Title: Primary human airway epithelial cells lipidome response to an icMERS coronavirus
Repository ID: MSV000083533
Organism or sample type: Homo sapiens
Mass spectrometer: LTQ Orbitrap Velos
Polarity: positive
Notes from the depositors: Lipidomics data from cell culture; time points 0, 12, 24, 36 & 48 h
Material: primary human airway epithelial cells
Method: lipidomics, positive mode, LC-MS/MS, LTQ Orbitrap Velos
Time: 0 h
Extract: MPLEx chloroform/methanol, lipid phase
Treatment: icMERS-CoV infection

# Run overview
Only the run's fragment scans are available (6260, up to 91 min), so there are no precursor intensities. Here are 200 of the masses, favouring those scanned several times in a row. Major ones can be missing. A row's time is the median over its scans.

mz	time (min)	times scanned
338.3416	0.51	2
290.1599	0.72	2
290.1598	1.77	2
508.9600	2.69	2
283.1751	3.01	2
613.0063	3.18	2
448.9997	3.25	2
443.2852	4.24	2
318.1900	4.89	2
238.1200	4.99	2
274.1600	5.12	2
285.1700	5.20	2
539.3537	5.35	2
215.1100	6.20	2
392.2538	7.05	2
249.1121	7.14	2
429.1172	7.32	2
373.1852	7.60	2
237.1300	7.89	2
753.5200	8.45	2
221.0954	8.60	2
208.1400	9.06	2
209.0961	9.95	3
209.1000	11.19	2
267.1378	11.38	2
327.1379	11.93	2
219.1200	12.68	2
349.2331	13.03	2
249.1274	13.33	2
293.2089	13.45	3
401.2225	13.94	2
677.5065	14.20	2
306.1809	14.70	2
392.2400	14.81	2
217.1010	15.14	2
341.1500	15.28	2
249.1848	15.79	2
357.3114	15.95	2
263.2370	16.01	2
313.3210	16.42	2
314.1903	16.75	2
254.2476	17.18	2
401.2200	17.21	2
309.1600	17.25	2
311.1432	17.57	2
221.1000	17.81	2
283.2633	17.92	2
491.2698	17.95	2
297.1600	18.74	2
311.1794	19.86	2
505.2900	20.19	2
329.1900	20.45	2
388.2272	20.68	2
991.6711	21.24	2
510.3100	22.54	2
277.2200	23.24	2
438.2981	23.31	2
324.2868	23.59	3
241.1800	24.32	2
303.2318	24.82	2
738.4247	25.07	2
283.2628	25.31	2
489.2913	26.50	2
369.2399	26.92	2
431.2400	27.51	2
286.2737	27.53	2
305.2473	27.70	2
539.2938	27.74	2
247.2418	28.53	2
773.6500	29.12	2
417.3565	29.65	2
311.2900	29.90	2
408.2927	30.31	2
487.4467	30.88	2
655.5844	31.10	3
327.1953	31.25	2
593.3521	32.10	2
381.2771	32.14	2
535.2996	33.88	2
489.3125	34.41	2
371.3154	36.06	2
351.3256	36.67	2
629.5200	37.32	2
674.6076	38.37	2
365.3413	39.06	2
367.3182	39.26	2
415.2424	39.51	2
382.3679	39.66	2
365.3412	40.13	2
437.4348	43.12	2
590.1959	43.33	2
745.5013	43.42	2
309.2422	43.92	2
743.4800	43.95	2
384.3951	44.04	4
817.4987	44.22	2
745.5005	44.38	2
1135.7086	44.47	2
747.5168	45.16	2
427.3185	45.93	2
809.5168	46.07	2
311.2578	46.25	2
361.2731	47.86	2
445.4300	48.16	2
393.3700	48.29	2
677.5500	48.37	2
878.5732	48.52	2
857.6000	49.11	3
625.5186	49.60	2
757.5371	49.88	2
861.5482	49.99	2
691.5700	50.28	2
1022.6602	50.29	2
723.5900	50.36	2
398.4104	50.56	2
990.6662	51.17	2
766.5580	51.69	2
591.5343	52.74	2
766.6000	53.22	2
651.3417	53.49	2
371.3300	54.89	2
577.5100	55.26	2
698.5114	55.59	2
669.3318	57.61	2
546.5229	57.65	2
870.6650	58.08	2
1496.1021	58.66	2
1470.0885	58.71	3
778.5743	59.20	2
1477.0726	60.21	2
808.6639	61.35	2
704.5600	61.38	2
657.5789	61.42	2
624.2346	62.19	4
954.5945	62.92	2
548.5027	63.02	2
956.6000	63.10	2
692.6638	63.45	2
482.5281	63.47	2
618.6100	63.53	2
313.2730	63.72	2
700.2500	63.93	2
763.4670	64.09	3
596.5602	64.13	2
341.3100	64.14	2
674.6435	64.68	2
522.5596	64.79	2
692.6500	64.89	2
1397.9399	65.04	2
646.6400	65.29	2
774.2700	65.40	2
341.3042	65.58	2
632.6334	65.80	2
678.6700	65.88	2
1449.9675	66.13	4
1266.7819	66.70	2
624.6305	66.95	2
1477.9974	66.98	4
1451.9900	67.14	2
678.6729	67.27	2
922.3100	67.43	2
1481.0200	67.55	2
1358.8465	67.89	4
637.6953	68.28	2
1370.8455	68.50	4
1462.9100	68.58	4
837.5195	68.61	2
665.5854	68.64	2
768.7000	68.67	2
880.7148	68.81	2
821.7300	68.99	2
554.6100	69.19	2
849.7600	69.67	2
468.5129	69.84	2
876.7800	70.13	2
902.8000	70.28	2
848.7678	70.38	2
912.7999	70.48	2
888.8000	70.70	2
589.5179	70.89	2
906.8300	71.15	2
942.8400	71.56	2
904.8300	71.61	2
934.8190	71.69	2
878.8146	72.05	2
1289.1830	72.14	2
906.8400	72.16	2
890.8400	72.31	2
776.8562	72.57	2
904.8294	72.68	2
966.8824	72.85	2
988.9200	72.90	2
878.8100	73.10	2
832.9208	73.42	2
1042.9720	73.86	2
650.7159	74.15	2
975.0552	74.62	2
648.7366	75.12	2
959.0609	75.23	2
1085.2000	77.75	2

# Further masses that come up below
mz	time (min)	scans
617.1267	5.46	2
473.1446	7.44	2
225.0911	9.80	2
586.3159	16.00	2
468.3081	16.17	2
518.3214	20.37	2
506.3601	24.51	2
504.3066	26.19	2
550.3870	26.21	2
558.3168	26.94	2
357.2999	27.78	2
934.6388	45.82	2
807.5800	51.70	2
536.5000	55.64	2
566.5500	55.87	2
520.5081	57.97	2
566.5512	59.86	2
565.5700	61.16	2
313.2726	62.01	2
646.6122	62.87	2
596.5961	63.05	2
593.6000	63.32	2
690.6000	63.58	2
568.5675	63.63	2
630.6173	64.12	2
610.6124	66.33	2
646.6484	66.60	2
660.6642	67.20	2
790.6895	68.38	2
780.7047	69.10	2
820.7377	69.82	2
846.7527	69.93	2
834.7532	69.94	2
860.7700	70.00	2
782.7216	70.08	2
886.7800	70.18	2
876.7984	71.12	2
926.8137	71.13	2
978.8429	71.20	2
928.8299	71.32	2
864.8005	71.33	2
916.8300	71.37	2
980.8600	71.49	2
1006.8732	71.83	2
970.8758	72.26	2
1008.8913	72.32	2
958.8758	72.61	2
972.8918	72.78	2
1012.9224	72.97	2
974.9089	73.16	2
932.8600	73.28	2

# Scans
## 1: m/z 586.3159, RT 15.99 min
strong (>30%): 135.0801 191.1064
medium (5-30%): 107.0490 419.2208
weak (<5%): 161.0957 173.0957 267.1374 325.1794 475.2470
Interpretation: [M+NH4]+ of C36H40O6; best candidate, uncertain: CC(C)(c1ccc(O)cc1)c1ccc(OCC(O)COc2ccc(C(C)(C)c3ccc(OCC4CO4)cc3)cc2)cc1. (p = 0.57).
Chance of each structure for C36H40O6 [M+NH4]+:
CC(C)(c1ccc(O)cc1)c1ccc(OCC(O)COc2ccc(C(C)(C)c3ccc(OCC4CO4)cc3)cc2)cc1 57%
CC1(C)c2ccc(cc2)OCC(O)COc2ccc(cc2)C(C)(C)c2ccc(cc2)OCC(O)COc2ccc1cc2 12%
other 31%
Peaks:
m/z 107.0490 C7H7O+
m/z 135.0801 C9H11O+
m/z 191.1064 C12H15O2+
m/z 267.1374 C18H19O2+
m/z 325.1794 C21H25O3+
m/z 419.2208 C27H31O4+

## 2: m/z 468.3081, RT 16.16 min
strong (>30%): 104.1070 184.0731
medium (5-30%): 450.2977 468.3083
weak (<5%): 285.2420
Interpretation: [M+H]+ of LPC 14:0, C22H46NO7P (rule-based lipid annotation).
Peaks:
m/z 104.1070 C5H14NO+
m/z 184.0731 C5H15NO4P+
m/z 285.2420 C17H33O3+
m/z 450.2977 C22H45NO6P+ loss of H2O
m/z 468.3083 C22H47NO7P+ precursor

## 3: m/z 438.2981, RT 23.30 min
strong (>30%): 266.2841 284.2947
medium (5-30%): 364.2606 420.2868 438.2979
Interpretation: LPE O-16:1, C21H44NO6P, [M+H]+ (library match). The chain is known only by its carbons and double bonds.
Peaks:
m/z 266.2841 C18H36N+
m/z 284.2947 C18H38NO+
m/z 364.2606 C18H39NO4P+ loss of C3H6O2
m/z 420.2868 C21H43NO5P+ loss of H2O
m/z 438.2979 C21H45NO6P+ precursor

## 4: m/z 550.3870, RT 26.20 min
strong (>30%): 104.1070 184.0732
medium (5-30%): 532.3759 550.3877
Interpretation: LPC 20:1, C28H56NO7P, [M+H]+; lysophosphatidylcholine by its class-specific fragments.
Peaks:
m/z 104.1070 C5H14NO+
m/z 184.0732 C5H15NO4P+
m/z 532.3759 C28H55NO6P+ loss of H2O
m/z 550.3877 C28H57NO7P+ precursor

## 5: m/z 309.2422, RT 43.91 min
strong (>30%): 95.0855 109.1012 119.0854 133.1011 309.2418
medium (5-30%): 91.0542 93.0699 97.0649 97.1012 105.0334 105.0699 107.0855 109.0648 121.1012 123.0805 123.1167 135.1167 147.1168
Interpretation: Tentatively the lipid MG 16:2 (C19H34O4, [M+H-H2O]+). (p = 0.55).
Peaks:
m/z 91.0542 C7H7+
m/z 93.0699 C7H9+
m/z 95.0855 C7H11+
m/z 97.0649 C6H9O+
m/z 97.1012 C7H13+
m/z 105.0334 C7H5O+
m/z 105.0699 C8H9+
m/z 107.0855 C8H11+
m/z 109.0648 C7H9O+
m/z 109.1012 C8H13+
m/z 119.0854 C9H11+
m/z 121.1012 C9H13+
m/z 123.0805 C8H11O+
m/z 123.1167 C9H15+
m/z 133.1011 C10H13+
m/z 135.1167 C10H15+
m/z 147.1168 C11H15+
m/z 309.2418 C19H33O3+ precursor

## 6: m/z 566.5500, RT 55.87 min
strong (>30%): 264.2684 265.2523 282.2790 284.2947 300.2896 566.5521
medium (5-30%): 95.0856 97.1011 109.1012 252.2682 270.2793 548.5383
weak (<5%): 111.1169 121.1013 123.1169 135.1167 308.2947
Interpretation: ceramide; Cer 18:1;O2/18:0; C36H71NO3; [M+H]+.
Peaks:
m/z 95.0856 C7H11+
m/z 97.1011 C7H13+
m/z 109.1012 C8H13+
m/z 111.1169 C8H15+
m/z 121.1013 C9H13+
m/z 123.1169 C9H15+
m/z 252.2682 C17H34N+
m/z 264.2684 C18H34N+
m/z 265.2523 C18H33O+
m/z 270.2793 C17H36NO+
m/z 282.2790 C18H36NO+
m/z 284.2947 C18H38NO+
m/z 300.2896 C18H38NO2+
m/z 308.2947 C20H38NO+
m/z 548.5383 C36H70NO2+ loss of H2O
m/z 566.5521 C36H72NO3+ precursor

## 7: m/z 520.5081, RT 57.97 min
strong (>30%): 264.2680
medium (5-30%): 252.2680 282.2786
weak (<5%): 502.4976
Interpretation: Lipid: Cer 18:1;O2/16:0 (C34H67NO3, [M+H-H2O]+).
Peaks:
m/z 252.2680 C17H34N+
m/z 264.2680 C18H34N+
m/z 282.2786 C18H36NO+
m/z 502.4976 C34H64NO+ loss of H2O

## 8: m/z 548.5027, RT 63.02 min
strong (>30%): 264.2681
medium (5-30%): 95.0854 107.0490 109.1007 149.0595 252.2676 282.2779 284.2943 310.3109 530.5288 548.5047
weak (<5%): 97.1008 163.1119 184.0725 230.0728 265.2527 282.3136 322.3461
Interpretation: The fragments point to ceramide: Cer 18:1;O2/17:2, C35H65NO3, [M+H]+.
Peaks:
m/z 95.0854 C7H11+
m/z 97.1008 C7H13+
m/z 107.0490 C7H7O+
m/z 109.1007 C8H13+
m/z 149.0595 C9H9O2+
m/z 252.2676 C17H34N+
m/z 264.2681 C18H34N+
m/z 265.2527 C18H33O+
m/z 282.2779 C18H36NO+
m/z 282.3136 C19H40N+
m/z 284.2943 C18H38NO+
m/z 310.3109 C20H40NO+
m/z 322.3461 C22H44N+
m/z 548.5047 C35H66NO3+ precursor

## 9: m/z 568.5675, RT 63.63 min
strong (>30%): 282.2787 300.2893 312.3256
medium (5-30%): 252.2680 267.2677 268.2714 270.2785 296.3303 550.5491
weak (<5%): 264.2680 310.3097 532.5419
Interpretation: Likely the lipid Cer 36:0;O2 (C36H73NO3, [M+H]+). (p = 0.78).
Peaks:
m/z 252.2680 C17H34N+
m/z 264.2680 C18H34N+
m/z 267.2677 C18H35O+
m/z 270.2785 C17H36NO+
m/z 282.2787 C18H36NO+
m/z 296.3303 C20H42N+
m/z 300.2893 C18H38NO2+
m/z 310.3097 C20H40NO+
m/z 312.3256 C20H42NO+

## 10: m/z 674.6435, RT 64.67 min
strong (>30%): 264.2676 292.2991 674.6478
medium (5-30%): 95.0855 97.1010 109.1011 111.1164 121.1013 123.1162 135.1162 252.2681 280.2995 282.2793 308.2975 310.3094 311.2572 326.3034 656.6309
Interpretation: [M+H]+ of Cer 44:3;O2, C44H83NO3 (rule-based lipid annotation).
Peaks:
m/z 95.0855 C7H11+
m/z 97.1010 C7H13+
m/z 109.1011 C8H13+
m/z 111.1164 C8H15+
m/z 121.1013 C9H13+
m/z 123.1162 C9H15+
m/z 135.1162 C10H15+
m/z 252.2681 C17H34N+
m/z 264.2676 C18H34N+
m/z 280.2995 C19H38N+
m/z 282.2793 C18H36NO+
m/z 292.2991 C20H38N+
m/z 310.3094 C20H40NO+
m/z 311.2572 C19H35O3+
m/z 326.3034 C20H40NO2+
m/z 656.6309 C44H82NO2+ loss of H2O
m/z 674.6478 C44H84NO3+ precursor

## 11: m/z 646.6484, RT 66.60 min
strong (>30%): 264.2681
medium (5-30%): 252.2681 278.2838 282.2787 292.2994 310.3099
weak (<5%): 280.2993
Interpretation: Fragments are those of a ceramide. Mass fits Cer 18:1;O2/25:0, C43H85NO3, as [M+H-H2O]+. Double-bond positions are not determined.
Peaks:
m/z 252.2681 C17H34N+
m/z 264.2681 C18H34N+
m/z 278.2838 C19H36N+
m/z 280.2993 C19H38N+
m/z 282.2787 C18H36NO+
m/z 292.2994 C20H38N+
m/z 310.3099 C20H40NO+

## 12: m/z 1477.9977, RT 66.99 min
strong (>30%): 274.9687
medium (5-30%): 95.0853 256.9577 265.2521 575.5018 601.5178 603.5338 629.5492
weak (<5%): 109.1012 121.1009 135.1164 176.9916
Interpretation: Tentatively the lipid CL 72:5 (C81H148O17P2, [M+Na]+). (p = 0.57).
Peaks:
m/z 95.0853 C7H11+
m/z 109.1012 C8H13+
m/z 256.9577 C3H8NaO8P2+
m/z 265.2521 C18H33O+
m/z 274.9687 C3H10NaO9P2+

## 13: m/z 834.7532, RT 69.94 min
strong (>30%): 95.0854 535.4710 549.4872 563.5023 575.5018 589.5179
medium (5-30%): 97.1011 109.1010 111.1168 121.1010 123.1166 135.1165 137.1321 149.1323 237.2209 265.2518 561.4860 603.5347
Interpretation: Lipid: TG 49:2 (C52H96O6, [M+NH4]+). Only the total of carbons and double bonds is known.
Peaks:
m/z 95.0854 C7H11+
m/z 97.1011 C7H13+
m/z 109.1010 C8H13+
m/z 111.1168 C8H15+
m/z 121.1010 C9H13+
m/z 123.1166 C9H15+
m/z 135.1165 C10H15+
m/z 137.1321 C10H17+
m/z 149.1323 C11H17+
m/z 237.2209 C16H29O+
m/z 265.2518 C18H33O+
m/z 535.4710 C34H63O4+
m/z 549.4872 C35H65O4+
m/z 561.4860 C36H65O4+
m/z 563.5023 C36H67O4+
m/z 575.5018 C37H67O4+
m/z 589.5179 C38H69O4+
m/z 603.5347 C39H71O4+

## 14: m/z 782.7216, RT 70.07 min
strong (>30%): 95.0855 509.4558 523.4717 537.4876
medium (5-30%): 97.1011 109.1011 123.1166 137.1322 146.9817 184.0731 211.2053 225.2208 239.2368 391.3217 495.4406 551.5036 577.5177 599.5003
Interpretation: [M+NH4]+ of TG 45:0, C48H92O6 (rule-based lipid annotation).
Peaks:
m/z 95.0855 C7H11+
m/z 97.1011 C7H13+
m/z 109.1011 C8H13+
m/z 123.1166 C9H15+
m/z 137.1322 C10H17+
m/z 211.2053 C14H27O+
m/z 225.2208 C15H29O+
m/z 239.2368 C16H31O+
m/z 391.3217 C25H43O3+
m/z 495.4406 C31H59O4+
m/z 509.4558 C32H61O4+
m/z 523.4717 C33H63O4+
m/z 537.4876 C34H65O4+
m/z 551.5036 C35H67O4+

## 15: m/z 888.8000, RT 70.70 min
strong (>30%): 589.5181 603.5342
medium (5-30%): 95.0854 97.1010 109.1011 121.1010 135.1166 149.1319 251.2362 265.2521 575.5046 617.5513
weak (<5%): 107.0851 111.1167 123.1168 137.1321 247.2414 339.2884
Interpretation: [M+NH4]+ of TG 53:3, C56H102O6 (rule-based lipid annotation). Sum composition; the individual chains are not resolved.
Peaks:
m/z 95.0854 C7H11+
m/z 97.1010 C7H13+
m/z 109.1011 C8H13+
m/z 111.1167 C8H15+
m/z 121.1010 C9H13+
m/z 135.1166 C10H15+
m/z 149.1319 C11H17+
m/z 247.2414 C18H31+
m/z 251.2362 C17H31O+
m/z 265.2521 C18H33O+
m/z 575.5046 C37H67O4+
m/z 589.5181 C38H69O4+
m/z 603.5342 C39H71O4+
m/z 617.5513 C40H73O4+

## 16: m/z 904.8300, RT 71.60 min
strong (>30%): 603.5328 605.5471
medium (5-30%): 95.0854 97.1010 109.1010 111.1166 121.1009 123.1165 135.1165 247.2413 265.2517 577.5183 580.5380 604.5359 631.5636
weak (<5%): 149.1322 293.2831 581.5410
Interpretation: Lipid: TG 54:2 (C57H106O6, [M+NH4]+). Sum composition; the individual chains are not resolved.
Peaks:
m/z 95.0854 C7H11+
m/z 97.1010 C7H13+
m/z 109.1010 C8H13+
m/z 111.1166 C8H15+
m/z 121.1009 C9H13+
m/z 123.1165 C9H15+
m/z 135.1165 C10H15+
m/z 149.1322 C11H17+
m/z 247.2413 C18H31+
m/z 265.2517 C18H33O+
m/z 293.2831 C20H37O+
m/z 577.5183 C37H69O4+
m/z 603.5328 C39H71O4+
m/z 605.5471 C39H73O4+
m/z 631.5636 C41H75O4+

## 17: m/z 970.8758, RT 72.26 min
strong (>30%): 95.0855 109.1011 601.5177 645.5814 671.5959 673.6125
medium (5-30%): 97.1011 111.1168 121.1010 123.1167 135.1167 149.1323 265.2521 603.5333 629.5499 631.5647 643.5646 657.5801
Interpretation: Lipid: TG 59:4 (C62H112O6, [M+NH4]+).
Peaks:
m/z 95.0855 C7H11+
m/z 97.1011 C7H13+
m/z 109.1011 C8H13+
m/z 111.1168 C8H15+
m/z 121.1010 C9H13+
m/z 123.1167 C9H15+
m/z 135.1167 C10H15+
m/z 149.1323 C11H17+
m/z 265.2521 C18H33O+
m/z 601.5177 C39H69O4+
m/z 603.5333 C39H71O4+
m/z 629.5499 C41H73O4+
m/z 631.5647 C41H75O4+
m/z 643.5646 C42H75O4+
m/z 645.5814 C42H77O4+
m/z 657.5801 C43H77O4+
m/z 671.5959 C44H79O4+
m/z 673.6125 C44H81O4+

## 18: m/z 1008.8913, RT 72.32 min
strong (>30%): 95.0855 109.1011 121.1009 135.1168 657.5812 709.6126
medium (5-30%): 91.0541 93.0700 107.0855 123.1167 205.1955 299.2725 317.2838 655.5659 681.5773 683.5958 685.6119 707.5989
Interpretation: triacylglycerol; TG 62:6; C65H114O6; [M+NH4]+.
Peaks:
m/z 91.0541 C7H7+
m/z 93.0700 C7H9+
m/z 95.0855 C7H11+
m/z 107.0855 C8H11+
m/z 109.1011 C8H13+
m/z 121.1009 C9H13+
m/z 123.1167 C9H15+
m/z 135.1168 C10H15+
m/z 205.1955 C15H25+
m/z 299.2725 C22H35+
m/z 317.2838 C22H37O+
m/z 655.5659 C43H75O4+
m/z 657.5812 C43H77O4+
m/z 681.5773 C45H77O4+
m/z 683.5958 C45H79O4+
m/z 685.6119 C45H81O4+
m/z 707.5989 C47H79O4+
m/z 709.6126 C47H81O4+

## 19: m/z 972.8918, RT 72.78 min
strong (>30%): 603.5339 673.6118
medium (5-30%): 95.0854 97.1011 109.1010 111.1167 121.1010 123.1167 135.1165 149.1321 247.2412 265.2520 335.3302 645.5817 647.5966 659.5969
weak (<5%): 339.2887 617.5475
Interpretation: triacylglycerol; TG 59:3; C62H114O6; [M+NH4]+. Sum composition; the individual chains are not resolved.
Peaks:
m/z 95.0854 C7H11+
m/z 97.1011 C7H13+
m/z 109.1010 C8H13+
m/z 111.1167 C8H15+
m/z 121.1010 C9H13+
m/z 123.1167 C9H15+
m/z 135.1165 C10H15+
m/z 149.1321 C11H17+
m/z 247.2412 C18H31+
m/z 265.2520 C18H33O+
m/z 335.3302 C23H43O+
m/z 339.2887 C21H39O3+
m/z 603.5339 C39H71O4+
m/z 617.5475 C40H73O4+
m/z 645.5817 C42H77O4+
m/z 647.5966 C42H79O4+
m/z 659.5969 C43H79O4+
m/z 673.6118 C44H81O4+

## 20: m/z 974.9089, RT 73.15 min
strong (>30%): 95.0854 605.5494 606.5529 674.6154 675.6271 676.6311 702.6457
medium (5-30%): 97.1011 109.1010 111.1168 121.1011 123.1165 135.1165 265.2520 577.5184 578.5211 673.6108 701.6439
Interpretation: Level 3: TG 59:2 | C62H116O6 | [M+NH4]+.
Peaks:
m/z 95.0854 C7H11+
m/z 97.1011 C7H13+
m/z 109.1010 C8H13+
m/z 111.1168 C8H15+
m/z 121.1011 C9H13+
m/z 123.1165 C9H15+
m/z 135.1165 C10H15+
m/z 265.2520 C18H33O+
m/z 577.5184 C37H69O4+
m/z 605.5494 C39H73O4+
m/z 673.6108 C44H81O4+
m/z 674.6154 C44H82O4+•
m/z 675.6271 C44H83O4+
m/z 701.6439 C46H85O4+

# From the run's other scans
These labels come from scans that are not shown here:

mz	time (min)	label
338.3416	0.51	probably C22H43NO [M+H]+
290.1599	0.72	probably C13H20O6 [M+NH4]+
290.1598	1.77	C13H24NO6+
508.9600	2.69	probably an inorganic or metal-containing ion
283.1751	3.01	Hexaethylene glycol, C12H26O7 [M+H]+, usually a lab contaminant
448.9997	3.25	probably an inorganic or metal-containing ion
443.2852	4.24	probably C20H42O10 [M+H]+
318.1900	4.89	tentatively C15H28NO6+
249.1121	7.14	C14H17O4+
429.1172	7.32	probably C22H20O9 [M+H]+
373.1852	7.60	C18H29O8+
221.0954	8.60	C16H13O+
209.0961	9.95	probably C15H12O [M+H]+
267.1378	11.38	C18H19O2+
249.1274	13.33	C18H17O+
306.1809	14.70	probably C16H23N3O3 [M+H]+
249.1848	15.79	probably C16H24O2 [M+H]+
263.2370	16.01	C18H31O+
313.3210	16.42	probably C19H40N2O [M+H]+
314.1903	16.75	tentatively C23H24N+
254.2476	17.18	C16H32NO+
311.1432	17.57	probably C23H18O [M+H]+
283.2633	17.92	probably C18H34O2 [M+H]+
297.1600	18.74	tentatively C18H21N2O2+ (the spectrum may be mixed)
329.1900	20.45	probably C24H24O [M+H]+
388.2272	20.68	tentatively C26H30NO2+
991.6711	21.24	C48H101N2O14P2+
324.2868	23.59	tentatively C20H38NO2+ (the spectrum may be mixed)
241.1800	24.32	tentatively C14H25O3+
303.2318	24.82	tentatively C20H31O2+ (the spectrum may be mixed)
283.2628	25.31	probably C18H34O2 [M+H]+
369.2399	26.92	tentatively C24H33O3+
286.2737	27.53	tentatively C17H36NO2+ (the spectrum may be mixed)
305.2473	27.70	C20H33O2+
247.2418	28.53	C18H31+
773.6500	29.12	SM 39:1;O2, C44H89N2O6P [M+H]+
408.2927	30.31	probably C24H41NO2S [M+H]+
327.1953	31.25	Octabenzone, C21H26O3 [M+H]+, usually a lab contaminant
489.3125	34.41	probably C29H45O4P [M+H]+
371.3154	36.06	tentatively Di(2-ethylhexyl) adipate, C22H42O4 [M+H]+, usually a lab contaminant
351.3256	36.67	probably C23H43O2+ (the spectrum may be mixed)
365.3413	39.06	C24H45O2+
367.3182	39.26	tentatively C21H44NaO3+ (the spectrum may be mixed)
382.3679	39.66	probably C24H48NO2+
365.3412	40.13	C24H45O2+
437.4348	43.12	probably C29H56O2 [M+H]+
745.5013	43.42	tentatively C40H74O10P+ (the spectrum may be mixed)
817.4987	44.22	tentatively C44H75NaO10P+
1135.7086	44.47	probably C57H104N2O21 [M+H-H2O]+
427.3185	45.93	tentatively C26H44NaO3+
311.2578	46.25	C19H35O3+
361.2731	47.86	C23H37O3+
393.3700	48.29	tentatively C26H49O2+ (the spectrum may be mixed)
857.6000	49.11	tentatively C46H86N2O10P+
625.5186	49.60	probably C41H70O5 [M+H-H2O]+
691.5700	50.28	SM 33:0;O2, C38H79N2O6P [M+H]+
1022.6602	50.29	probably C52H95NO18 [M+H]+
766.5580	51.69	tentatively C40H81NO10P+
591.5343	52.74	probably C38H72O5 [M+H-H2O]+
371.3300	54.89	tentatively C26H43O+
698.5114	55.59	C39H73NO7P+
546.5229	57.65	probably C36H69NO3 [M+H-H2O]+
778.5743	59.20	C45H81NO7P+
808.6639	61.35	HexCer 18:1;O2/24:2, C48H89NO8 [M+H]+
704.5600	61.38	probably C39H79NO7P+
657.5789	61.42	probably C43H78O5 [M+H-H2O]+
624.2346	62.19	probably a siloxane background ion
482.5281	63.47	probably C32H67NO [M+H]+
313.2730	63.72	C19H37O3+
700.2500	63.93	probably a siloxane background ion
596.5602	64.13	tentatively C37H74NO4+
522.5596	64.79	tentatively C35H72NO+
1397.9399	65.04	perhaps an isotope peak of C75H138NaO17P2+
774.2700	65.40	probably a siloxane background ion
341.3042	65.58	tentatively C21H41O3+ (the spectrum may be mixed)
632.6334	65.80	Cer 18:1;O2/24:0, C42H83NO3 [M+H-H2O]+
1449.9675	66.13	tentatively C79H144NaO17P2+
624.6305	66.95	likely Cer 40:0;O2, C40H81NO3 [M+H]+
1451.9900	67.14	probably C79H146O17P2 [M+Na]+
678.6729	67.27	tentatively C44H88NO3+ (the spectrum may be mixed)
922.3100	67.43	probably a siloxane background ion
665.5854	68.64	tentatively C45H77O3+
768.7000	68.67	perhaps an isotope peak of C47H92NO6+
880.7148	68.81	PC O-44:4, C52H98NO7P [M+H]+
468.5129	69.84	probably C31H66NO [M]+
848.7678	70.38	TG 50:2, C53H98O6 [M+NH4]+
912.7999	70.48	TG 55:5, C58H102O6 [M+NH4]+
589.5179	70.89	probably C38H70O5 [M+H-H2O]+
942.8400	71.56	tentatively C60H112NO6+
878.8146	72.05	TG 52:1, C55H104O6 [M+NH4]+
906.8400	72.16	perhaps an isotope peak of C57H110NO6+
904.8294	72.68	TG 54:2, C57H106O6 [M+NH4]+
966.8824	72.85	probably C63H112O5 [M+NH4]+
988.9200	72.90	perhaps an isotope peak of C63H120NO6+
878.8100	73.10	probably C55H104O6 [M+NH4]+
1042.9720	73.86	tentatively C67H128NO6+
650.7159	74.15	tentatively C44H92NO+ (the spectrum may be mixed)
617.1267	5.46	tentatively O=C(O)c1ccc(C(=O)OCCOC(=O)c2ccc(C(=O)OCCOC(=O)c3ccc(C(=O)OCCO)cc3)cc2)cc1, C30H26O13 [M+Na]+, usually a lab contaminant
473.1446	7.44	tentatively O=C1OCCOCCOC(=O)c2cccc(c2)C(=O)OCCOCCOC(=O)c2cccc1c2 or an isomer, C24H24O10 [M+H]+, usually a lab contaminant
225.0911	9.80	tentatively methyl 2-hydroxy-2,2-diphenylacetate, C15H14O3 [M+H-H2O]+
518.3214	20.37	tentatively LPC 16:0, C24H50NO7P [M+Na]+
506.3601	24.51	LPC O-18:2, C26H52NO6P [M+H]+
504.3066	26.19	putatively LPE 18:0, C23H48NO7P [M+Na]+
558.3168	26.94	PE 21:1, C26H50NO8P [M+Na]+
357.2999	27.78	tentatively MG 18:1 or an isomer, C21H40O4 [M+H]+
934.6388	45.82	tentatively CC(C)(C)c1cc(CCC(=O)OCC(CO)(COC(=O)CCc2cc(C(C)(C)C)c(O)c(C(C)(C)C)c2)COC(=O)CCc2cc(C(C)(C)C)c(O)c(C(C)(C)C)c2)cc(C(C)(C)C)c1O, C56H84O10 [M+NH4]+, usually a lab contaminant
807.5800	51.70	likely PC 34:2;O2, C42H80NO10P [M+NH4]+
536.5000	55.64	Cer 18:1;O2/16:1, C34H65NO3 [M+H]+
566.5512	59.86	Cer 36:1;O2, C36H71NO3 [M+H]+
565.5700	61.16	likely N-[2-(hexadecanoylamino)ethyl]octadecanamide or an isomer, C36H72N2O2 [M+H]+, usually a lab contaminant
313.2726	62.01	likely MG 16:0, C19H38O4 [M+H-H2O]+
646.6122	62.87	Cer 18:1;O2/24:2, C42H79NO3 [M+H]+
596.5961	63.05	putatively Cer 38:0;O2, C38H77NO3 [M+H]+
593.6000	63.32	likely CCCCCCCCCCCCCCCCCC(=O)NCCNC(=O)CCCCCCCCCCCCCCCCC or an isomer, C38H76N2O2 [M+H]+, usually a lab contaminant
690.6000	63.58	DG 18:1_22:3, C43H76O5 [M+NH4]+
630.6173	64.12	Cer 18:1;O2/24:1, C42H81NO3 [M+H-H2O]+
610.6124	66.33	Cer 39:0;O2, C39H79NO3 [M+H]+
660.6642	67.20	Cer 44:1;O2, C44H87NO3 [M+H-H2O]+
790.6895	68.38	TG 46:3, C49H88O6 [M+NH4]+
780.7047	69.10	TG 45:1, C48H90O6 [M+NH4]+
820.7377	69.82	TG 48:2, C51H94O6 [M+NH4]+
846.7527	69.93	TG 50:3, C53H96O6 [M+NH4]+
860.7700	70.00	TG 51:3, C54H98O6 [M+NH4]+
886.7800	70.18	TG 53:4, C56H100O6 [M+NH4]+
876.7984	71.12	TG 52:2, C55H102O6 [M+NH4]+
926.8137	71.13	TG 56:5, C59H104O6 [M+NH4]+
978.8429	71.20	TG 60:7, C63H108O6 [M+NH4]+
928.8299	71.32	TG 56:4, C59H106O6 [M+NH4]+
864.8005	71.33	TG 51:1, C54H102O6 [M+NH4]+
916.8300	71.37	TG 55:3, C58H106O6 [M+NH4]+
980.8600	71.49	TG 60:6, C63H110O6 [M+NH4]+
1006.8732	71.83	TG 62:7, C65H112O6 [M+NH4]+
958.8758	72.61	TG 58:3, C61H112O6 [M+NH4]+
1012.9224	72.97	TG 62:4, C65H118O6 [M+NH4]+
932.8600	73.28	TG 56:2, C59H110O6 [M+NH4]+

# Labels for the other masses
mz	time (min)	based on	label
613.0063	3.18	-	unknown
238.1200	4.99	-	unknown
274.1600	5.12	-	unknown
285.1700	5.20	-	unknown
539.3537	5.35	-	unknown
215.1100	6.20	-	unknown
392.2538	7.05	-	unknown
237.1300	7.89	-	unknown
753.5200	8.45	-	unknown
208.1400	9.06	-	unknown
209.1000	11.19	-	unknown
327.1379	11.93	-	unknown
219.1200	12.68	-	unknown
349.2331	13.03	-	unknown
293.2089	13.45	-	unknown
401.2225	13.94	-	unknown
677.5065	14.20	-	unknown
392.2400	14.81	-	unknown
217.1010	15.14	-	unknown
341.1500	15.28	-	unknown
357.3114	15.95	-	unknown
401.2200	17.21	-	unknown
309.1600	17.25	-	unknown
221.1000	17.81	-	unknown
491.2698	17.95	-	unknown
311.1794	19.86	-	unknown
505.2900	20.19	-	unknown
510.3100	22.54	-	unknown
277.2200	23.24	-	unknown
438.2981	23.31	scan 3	putatively LPE O-16:1, C21H44NO6P [M+H]+
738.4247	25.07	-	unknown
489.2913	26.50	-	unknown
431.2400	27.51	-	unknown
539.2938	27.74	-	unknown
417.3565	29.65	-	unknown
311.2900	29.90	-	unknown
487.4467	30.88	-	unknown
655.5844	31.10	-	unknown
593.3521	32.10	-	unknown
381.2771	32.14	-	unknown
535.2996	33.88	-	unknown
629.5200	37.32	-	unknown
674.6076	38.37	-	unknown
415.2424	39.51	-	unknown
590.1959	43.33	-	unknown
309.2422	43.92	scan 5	tentatively MG 16:2, C19H34O4 [M+H-H2O]+
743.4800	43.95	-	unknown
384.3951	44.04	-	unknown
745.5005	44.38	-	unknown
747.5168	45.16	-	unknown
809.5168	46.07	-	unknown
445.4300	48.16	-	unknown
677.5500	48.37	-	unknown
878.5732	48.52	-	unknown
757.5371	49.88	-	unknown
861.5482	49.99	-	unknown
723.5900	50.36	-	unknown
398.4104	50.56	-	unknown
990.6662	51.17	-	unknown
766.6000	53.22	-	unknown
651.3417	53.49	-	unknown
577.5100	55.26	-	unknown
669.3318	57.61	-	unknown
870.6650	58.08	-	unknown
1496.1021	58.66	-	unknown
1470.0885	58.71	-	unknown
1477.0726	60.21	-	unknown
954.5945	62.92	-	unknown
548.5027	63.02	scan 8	Cer 18:1;O2/17:2, C35H65NO3 [M+H]+
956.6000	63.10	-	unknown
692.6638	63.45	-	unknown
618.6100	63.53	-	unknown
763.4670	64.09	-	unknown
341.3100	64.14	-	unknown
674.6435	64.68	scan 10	Cer 44:3;O2, C44H83NO3 [M+H]+
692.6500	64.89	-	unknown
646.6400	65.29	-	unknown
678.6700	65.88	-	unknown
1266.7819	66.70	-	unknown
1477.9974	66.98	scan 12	tentatively CL 72:5, C81H148O17P2 [M+Na]+
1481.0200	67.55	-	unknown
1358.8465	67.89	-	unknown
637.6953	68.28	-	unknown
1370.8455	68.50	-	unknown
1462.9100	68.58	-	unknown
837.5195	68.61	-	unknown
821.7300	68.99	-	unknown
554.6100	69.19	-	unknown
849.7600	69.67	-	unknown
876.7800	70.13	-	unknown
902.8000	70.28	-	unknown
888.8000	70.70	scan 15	TG 53:3, C56H102O6 [M+NH4]+
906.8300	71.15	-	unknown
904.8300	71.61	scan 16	TG 54:2, C57H106O6 [M+NH4]+
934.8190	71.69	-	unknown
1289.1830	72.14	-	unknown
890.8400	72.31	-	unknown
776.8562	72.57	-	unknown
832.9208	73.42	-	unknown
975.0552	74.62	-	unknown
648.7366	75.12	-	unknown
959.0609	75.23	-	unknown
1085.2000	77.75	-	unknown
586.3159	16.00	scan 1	tentatively CC(C)(c1ccc(O)cc1)c1ccc(OCC(O)COc2ccc(C(C)(C)c3ccc(OCC4CO4)cc3)cc2)cc1, C36H40O6 [M+NH4]+, usually a lab contaminant
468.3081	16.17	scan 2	LPC 14:0, C22H46NO7P [M+H]+
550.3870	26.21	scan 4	LPC 20:1, C28H56NO7P [M+H]+
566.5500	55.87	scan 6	Cer 18:1;O2/18:0, C36H71NO3 [M+H]+
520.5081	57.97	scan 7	Cer 18:1;O2/16:0, C34H67NO3 [M+H-H2O]+
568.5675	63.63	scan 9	likely Cer 36:0;O2, C36H73NO3 [M+H]+
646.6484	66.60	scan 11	Cer 18:1;O2/25:0, C43H85NO3 [M+H-H2O]+
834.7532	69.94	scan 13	TG 49:2, C52H96O6 [M+NH4]+
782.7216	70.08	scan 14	TG 45:0, C48H92O6 [M+NH4]+
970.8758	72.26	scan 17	TG 59:4, C62H112O6 [M+NH4]+
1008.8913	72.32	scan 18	TG 62:6, C65H114O6 [M+NH4]+
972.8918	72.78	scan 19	TG 59:3, C62H114O6 [M+NH4]+
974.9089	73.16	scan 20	TG 59:2, C62H116O6 [M+NH4]+

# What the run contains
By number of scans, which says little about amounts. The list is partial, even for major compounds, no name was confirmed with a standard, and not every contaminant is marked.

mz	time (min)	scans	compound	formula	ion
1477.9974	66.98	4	tentatively CL 72:5	C81H148O17P2	[M+Na]+
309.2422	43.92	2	tentatively MG 16:2	C19H34O4	[M+H-H2O]+
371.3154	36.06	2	tentatively Di(2-ethylhexyl) adipate, usually a lab contaminant	C22H42O4	[M+H]+
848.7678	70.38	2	TG 50:2	C53H98O6	[M+NH4]+
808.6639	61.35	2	HexCer 18:1;O2/24:2	C48H89NO8	[M+H]+
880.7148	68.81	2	PC O-44:4	C52H98NO7P	[M+H]+
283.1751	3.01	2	Hexaethylene glycol, usually a lab contaminant	C12H26O7	[M+H]+
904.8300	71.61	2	TG 54:2	C57H106O6	[M+NH4]+
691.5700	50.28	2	SM 33:0;O2	C38H79N2O6P	[M+H]+
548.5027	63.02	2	Cer 18:1;O2/17:2	C35H65NO3	[M+H]+
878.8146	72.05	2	TG 52:1	C55H104O6	[M+NH4]+
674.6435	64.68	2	Cer 44:3;O2	C44H83NO3	[M+H]+
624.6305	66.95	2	likely Cer 40:0;O2	C40H81NO3	[M+H]+
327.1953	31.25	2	Octabenzone, usually a lab contaminant	C21H26O3	[M+H]+
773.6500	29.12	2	SM 39:1;O2	C44H89N2O6P	[M+H]+
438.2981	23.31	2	putatively LPE O-16:1	C21H44NO6P	[M+H]+
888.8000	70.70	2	TG 53:3	C56H102O6	[M+NH4]+
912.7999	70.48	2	TG 55:5	C58H102O6	[M+NH4]+
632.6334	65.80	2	Cer 18:1;O2/24:0	C42H83NO3	[M+H-H2O]+
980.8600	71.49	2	TG 60:6	C63H110O6	[M+NH4]+
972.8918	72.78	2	TG 59:3	C62H114O6	[M+NH4]+
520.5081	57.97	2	Cer 18:1;O2/16:0	C34H67NO3	[M+H-H2O]+
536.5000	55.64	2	Cer 18:1;O2/16:1	C34H65NO3	[M+H]+
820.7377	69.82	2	TG 48:2	C51H94O6	[M+NH4]+
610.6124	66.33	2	Cer 39:0;O2	C39H79NO3	[M+H]+
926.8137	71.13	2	TG 56:5	C59H104O6	[M+NH4]+
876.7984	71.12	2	TG 52:2	C55H102O6	[M+NH4]+
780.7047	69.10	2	TG 45:1	C48H90O6	[M+NH4]+
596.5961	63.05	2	putatively Cer 38:0;O2	C38H77NO3	[M+H]+
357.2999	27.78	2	tentatively MG 18:1 or an isomer	C21H40O4	[M+H]+
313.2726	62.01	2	likely MG 16:0	C19H38O4	[M+H-H2O]+
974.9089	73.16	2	TG 59:2	C62H116O6	[M+NH4]+
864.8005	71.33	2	TG 51:1	C54H102O6	[M+NH4]+
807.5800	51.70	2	likely PC 34:2;O2	C42H80NO10P	[M+NH4]+
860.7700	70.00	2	TG 51:3	C54H98O6	[M+NH4]+
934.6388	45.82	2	tentatively CC(C)(C)c1cc(CCC(=O)OCC(CO)(COC(=O)CCc2cc(C(C)(C)C)c(O)c(C(C)(C)C)c2)COC(=O)CCc2cc(C(C)(C)C)c(O)c(C(C)(C)C)c2)cc(C(C)(C)C)c1O, usually a lab contaminant	C56H84O10	[M+NH4]+
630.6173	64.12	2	Cer 18:1;O2/24:1	C42H81NO3	[M+H-H2O]+
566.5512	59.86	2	Cer 36:1;O2	C36H71NO3	[M+H]+
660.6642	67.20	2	Cer 44:1;O2	C44H87NO3	[M+H-H2O]+
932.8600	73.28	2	TG 56:2	C59H110O6	[M+NH4]+
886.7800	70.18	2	TG 53:4	C56H100O6	[M+NH4]+
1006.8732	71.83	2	TG 62:7	C65H112O6	[M+NH4]+
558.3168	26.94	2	PE 21:1	C26H50NO8P	[M+Na]+
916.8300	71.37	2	TG 55:3	C58H106O6	[M+NH4]+
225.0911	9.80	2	tentatively methyl 2-hydroxy-2,2-diphenylacetate	C15H14O3	[M+H-H2O]+
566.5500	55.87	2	Cer 18:1;O2/18:0	C36H71NO3	[M+H]+
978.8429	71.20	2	TG 60:7	C63H108O6	[M+NH4]+
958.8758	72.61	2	TG 58:3	C61H112O6	[M+NH4]+
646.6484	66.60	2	Cer 18:1;O2/25:0	C43H85NO3	[M+H-H2O]+
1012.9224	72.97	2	TG 62:4	C65H118O6	[M+NH4]+
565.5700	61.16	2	likely N-[2-(hexadecanoylamino)ethyl]octadecanamide or an isomer, usually a lab contaminant	C36H72N2O2	[M+H]+
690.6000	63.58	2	DG 18:1_22:3	C43H76O5	[M+NH4]+
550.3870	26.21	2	LPC 20:1	C28H56NO7P	[M+H]+
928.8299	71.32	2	TG 56:4	C59H106O6	[M+NH4]+
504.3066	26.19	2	putatively LPE 18:0	C23H48NO7P	[M+Na]+
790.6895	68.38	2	TG 46:3	C49H88O6	[M+NH4]+
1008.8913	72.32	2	TG 62:6	C65H114O6	[M+NH4]+
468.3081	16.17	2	LPC 14:0	C22H46NO7P	[M+H]+
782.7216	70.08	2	TG 45:0	C48H92O6	[M+NH4]+
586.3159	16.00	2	tentatively CC(C)(c1ccc(O)cc1)c1ccc(OCC(O)COc2ccc(C(C)(C)c3ccc(OCC4CO4)cc3)cc2)cc1, usually a lab contaminant	C36H40O6	[M+NH4]+
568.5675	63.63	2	likely Cer 36:0;O2	C36H73NO3	[M+H]+
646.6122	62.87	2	Cer 18:1;O2/24:2	C42H79NO3	[M+H]+
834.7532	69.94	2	TG 49:2	C52H96O6	[M+NH4]+
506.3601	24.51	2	LPC O-18:2	C26H52NO6P	[M+H]+
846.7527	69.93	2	TG 50:3	C53H96O6	[M+NH4]+
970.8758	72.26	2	TG 59:4	C62H112O6	[M+NH4]+
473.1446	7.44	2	tentatively O=C1OCCOCCOC(=O)c2cccc(c2)C(=O)OCCOCCOC(=O)c2cccc1c2 or an isomer, usually a lab contaminant	C24H24O10	[M+H]+
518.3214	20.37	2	tentatively LPC 16:0	C24H50NO7P	[M+Na]+
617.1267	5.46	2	tentatively O=C(O)c1ccc(C(=O)OCCOC(=O)c2ccc(C(=O)OCCOC(=O)c3ccc(C(=O)OCCO)cc3)cc2)cc1, usually a lab contaminant	C30H26O13	[M+Na]+
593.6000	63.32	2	likely CCCCCCCCCCCCCCCCCC(=O)NCCNC(=O)CCCCCCCCCCCCCCCCC or an isomer, usually a lab contaminant	C38H76N2O2	[M+H]+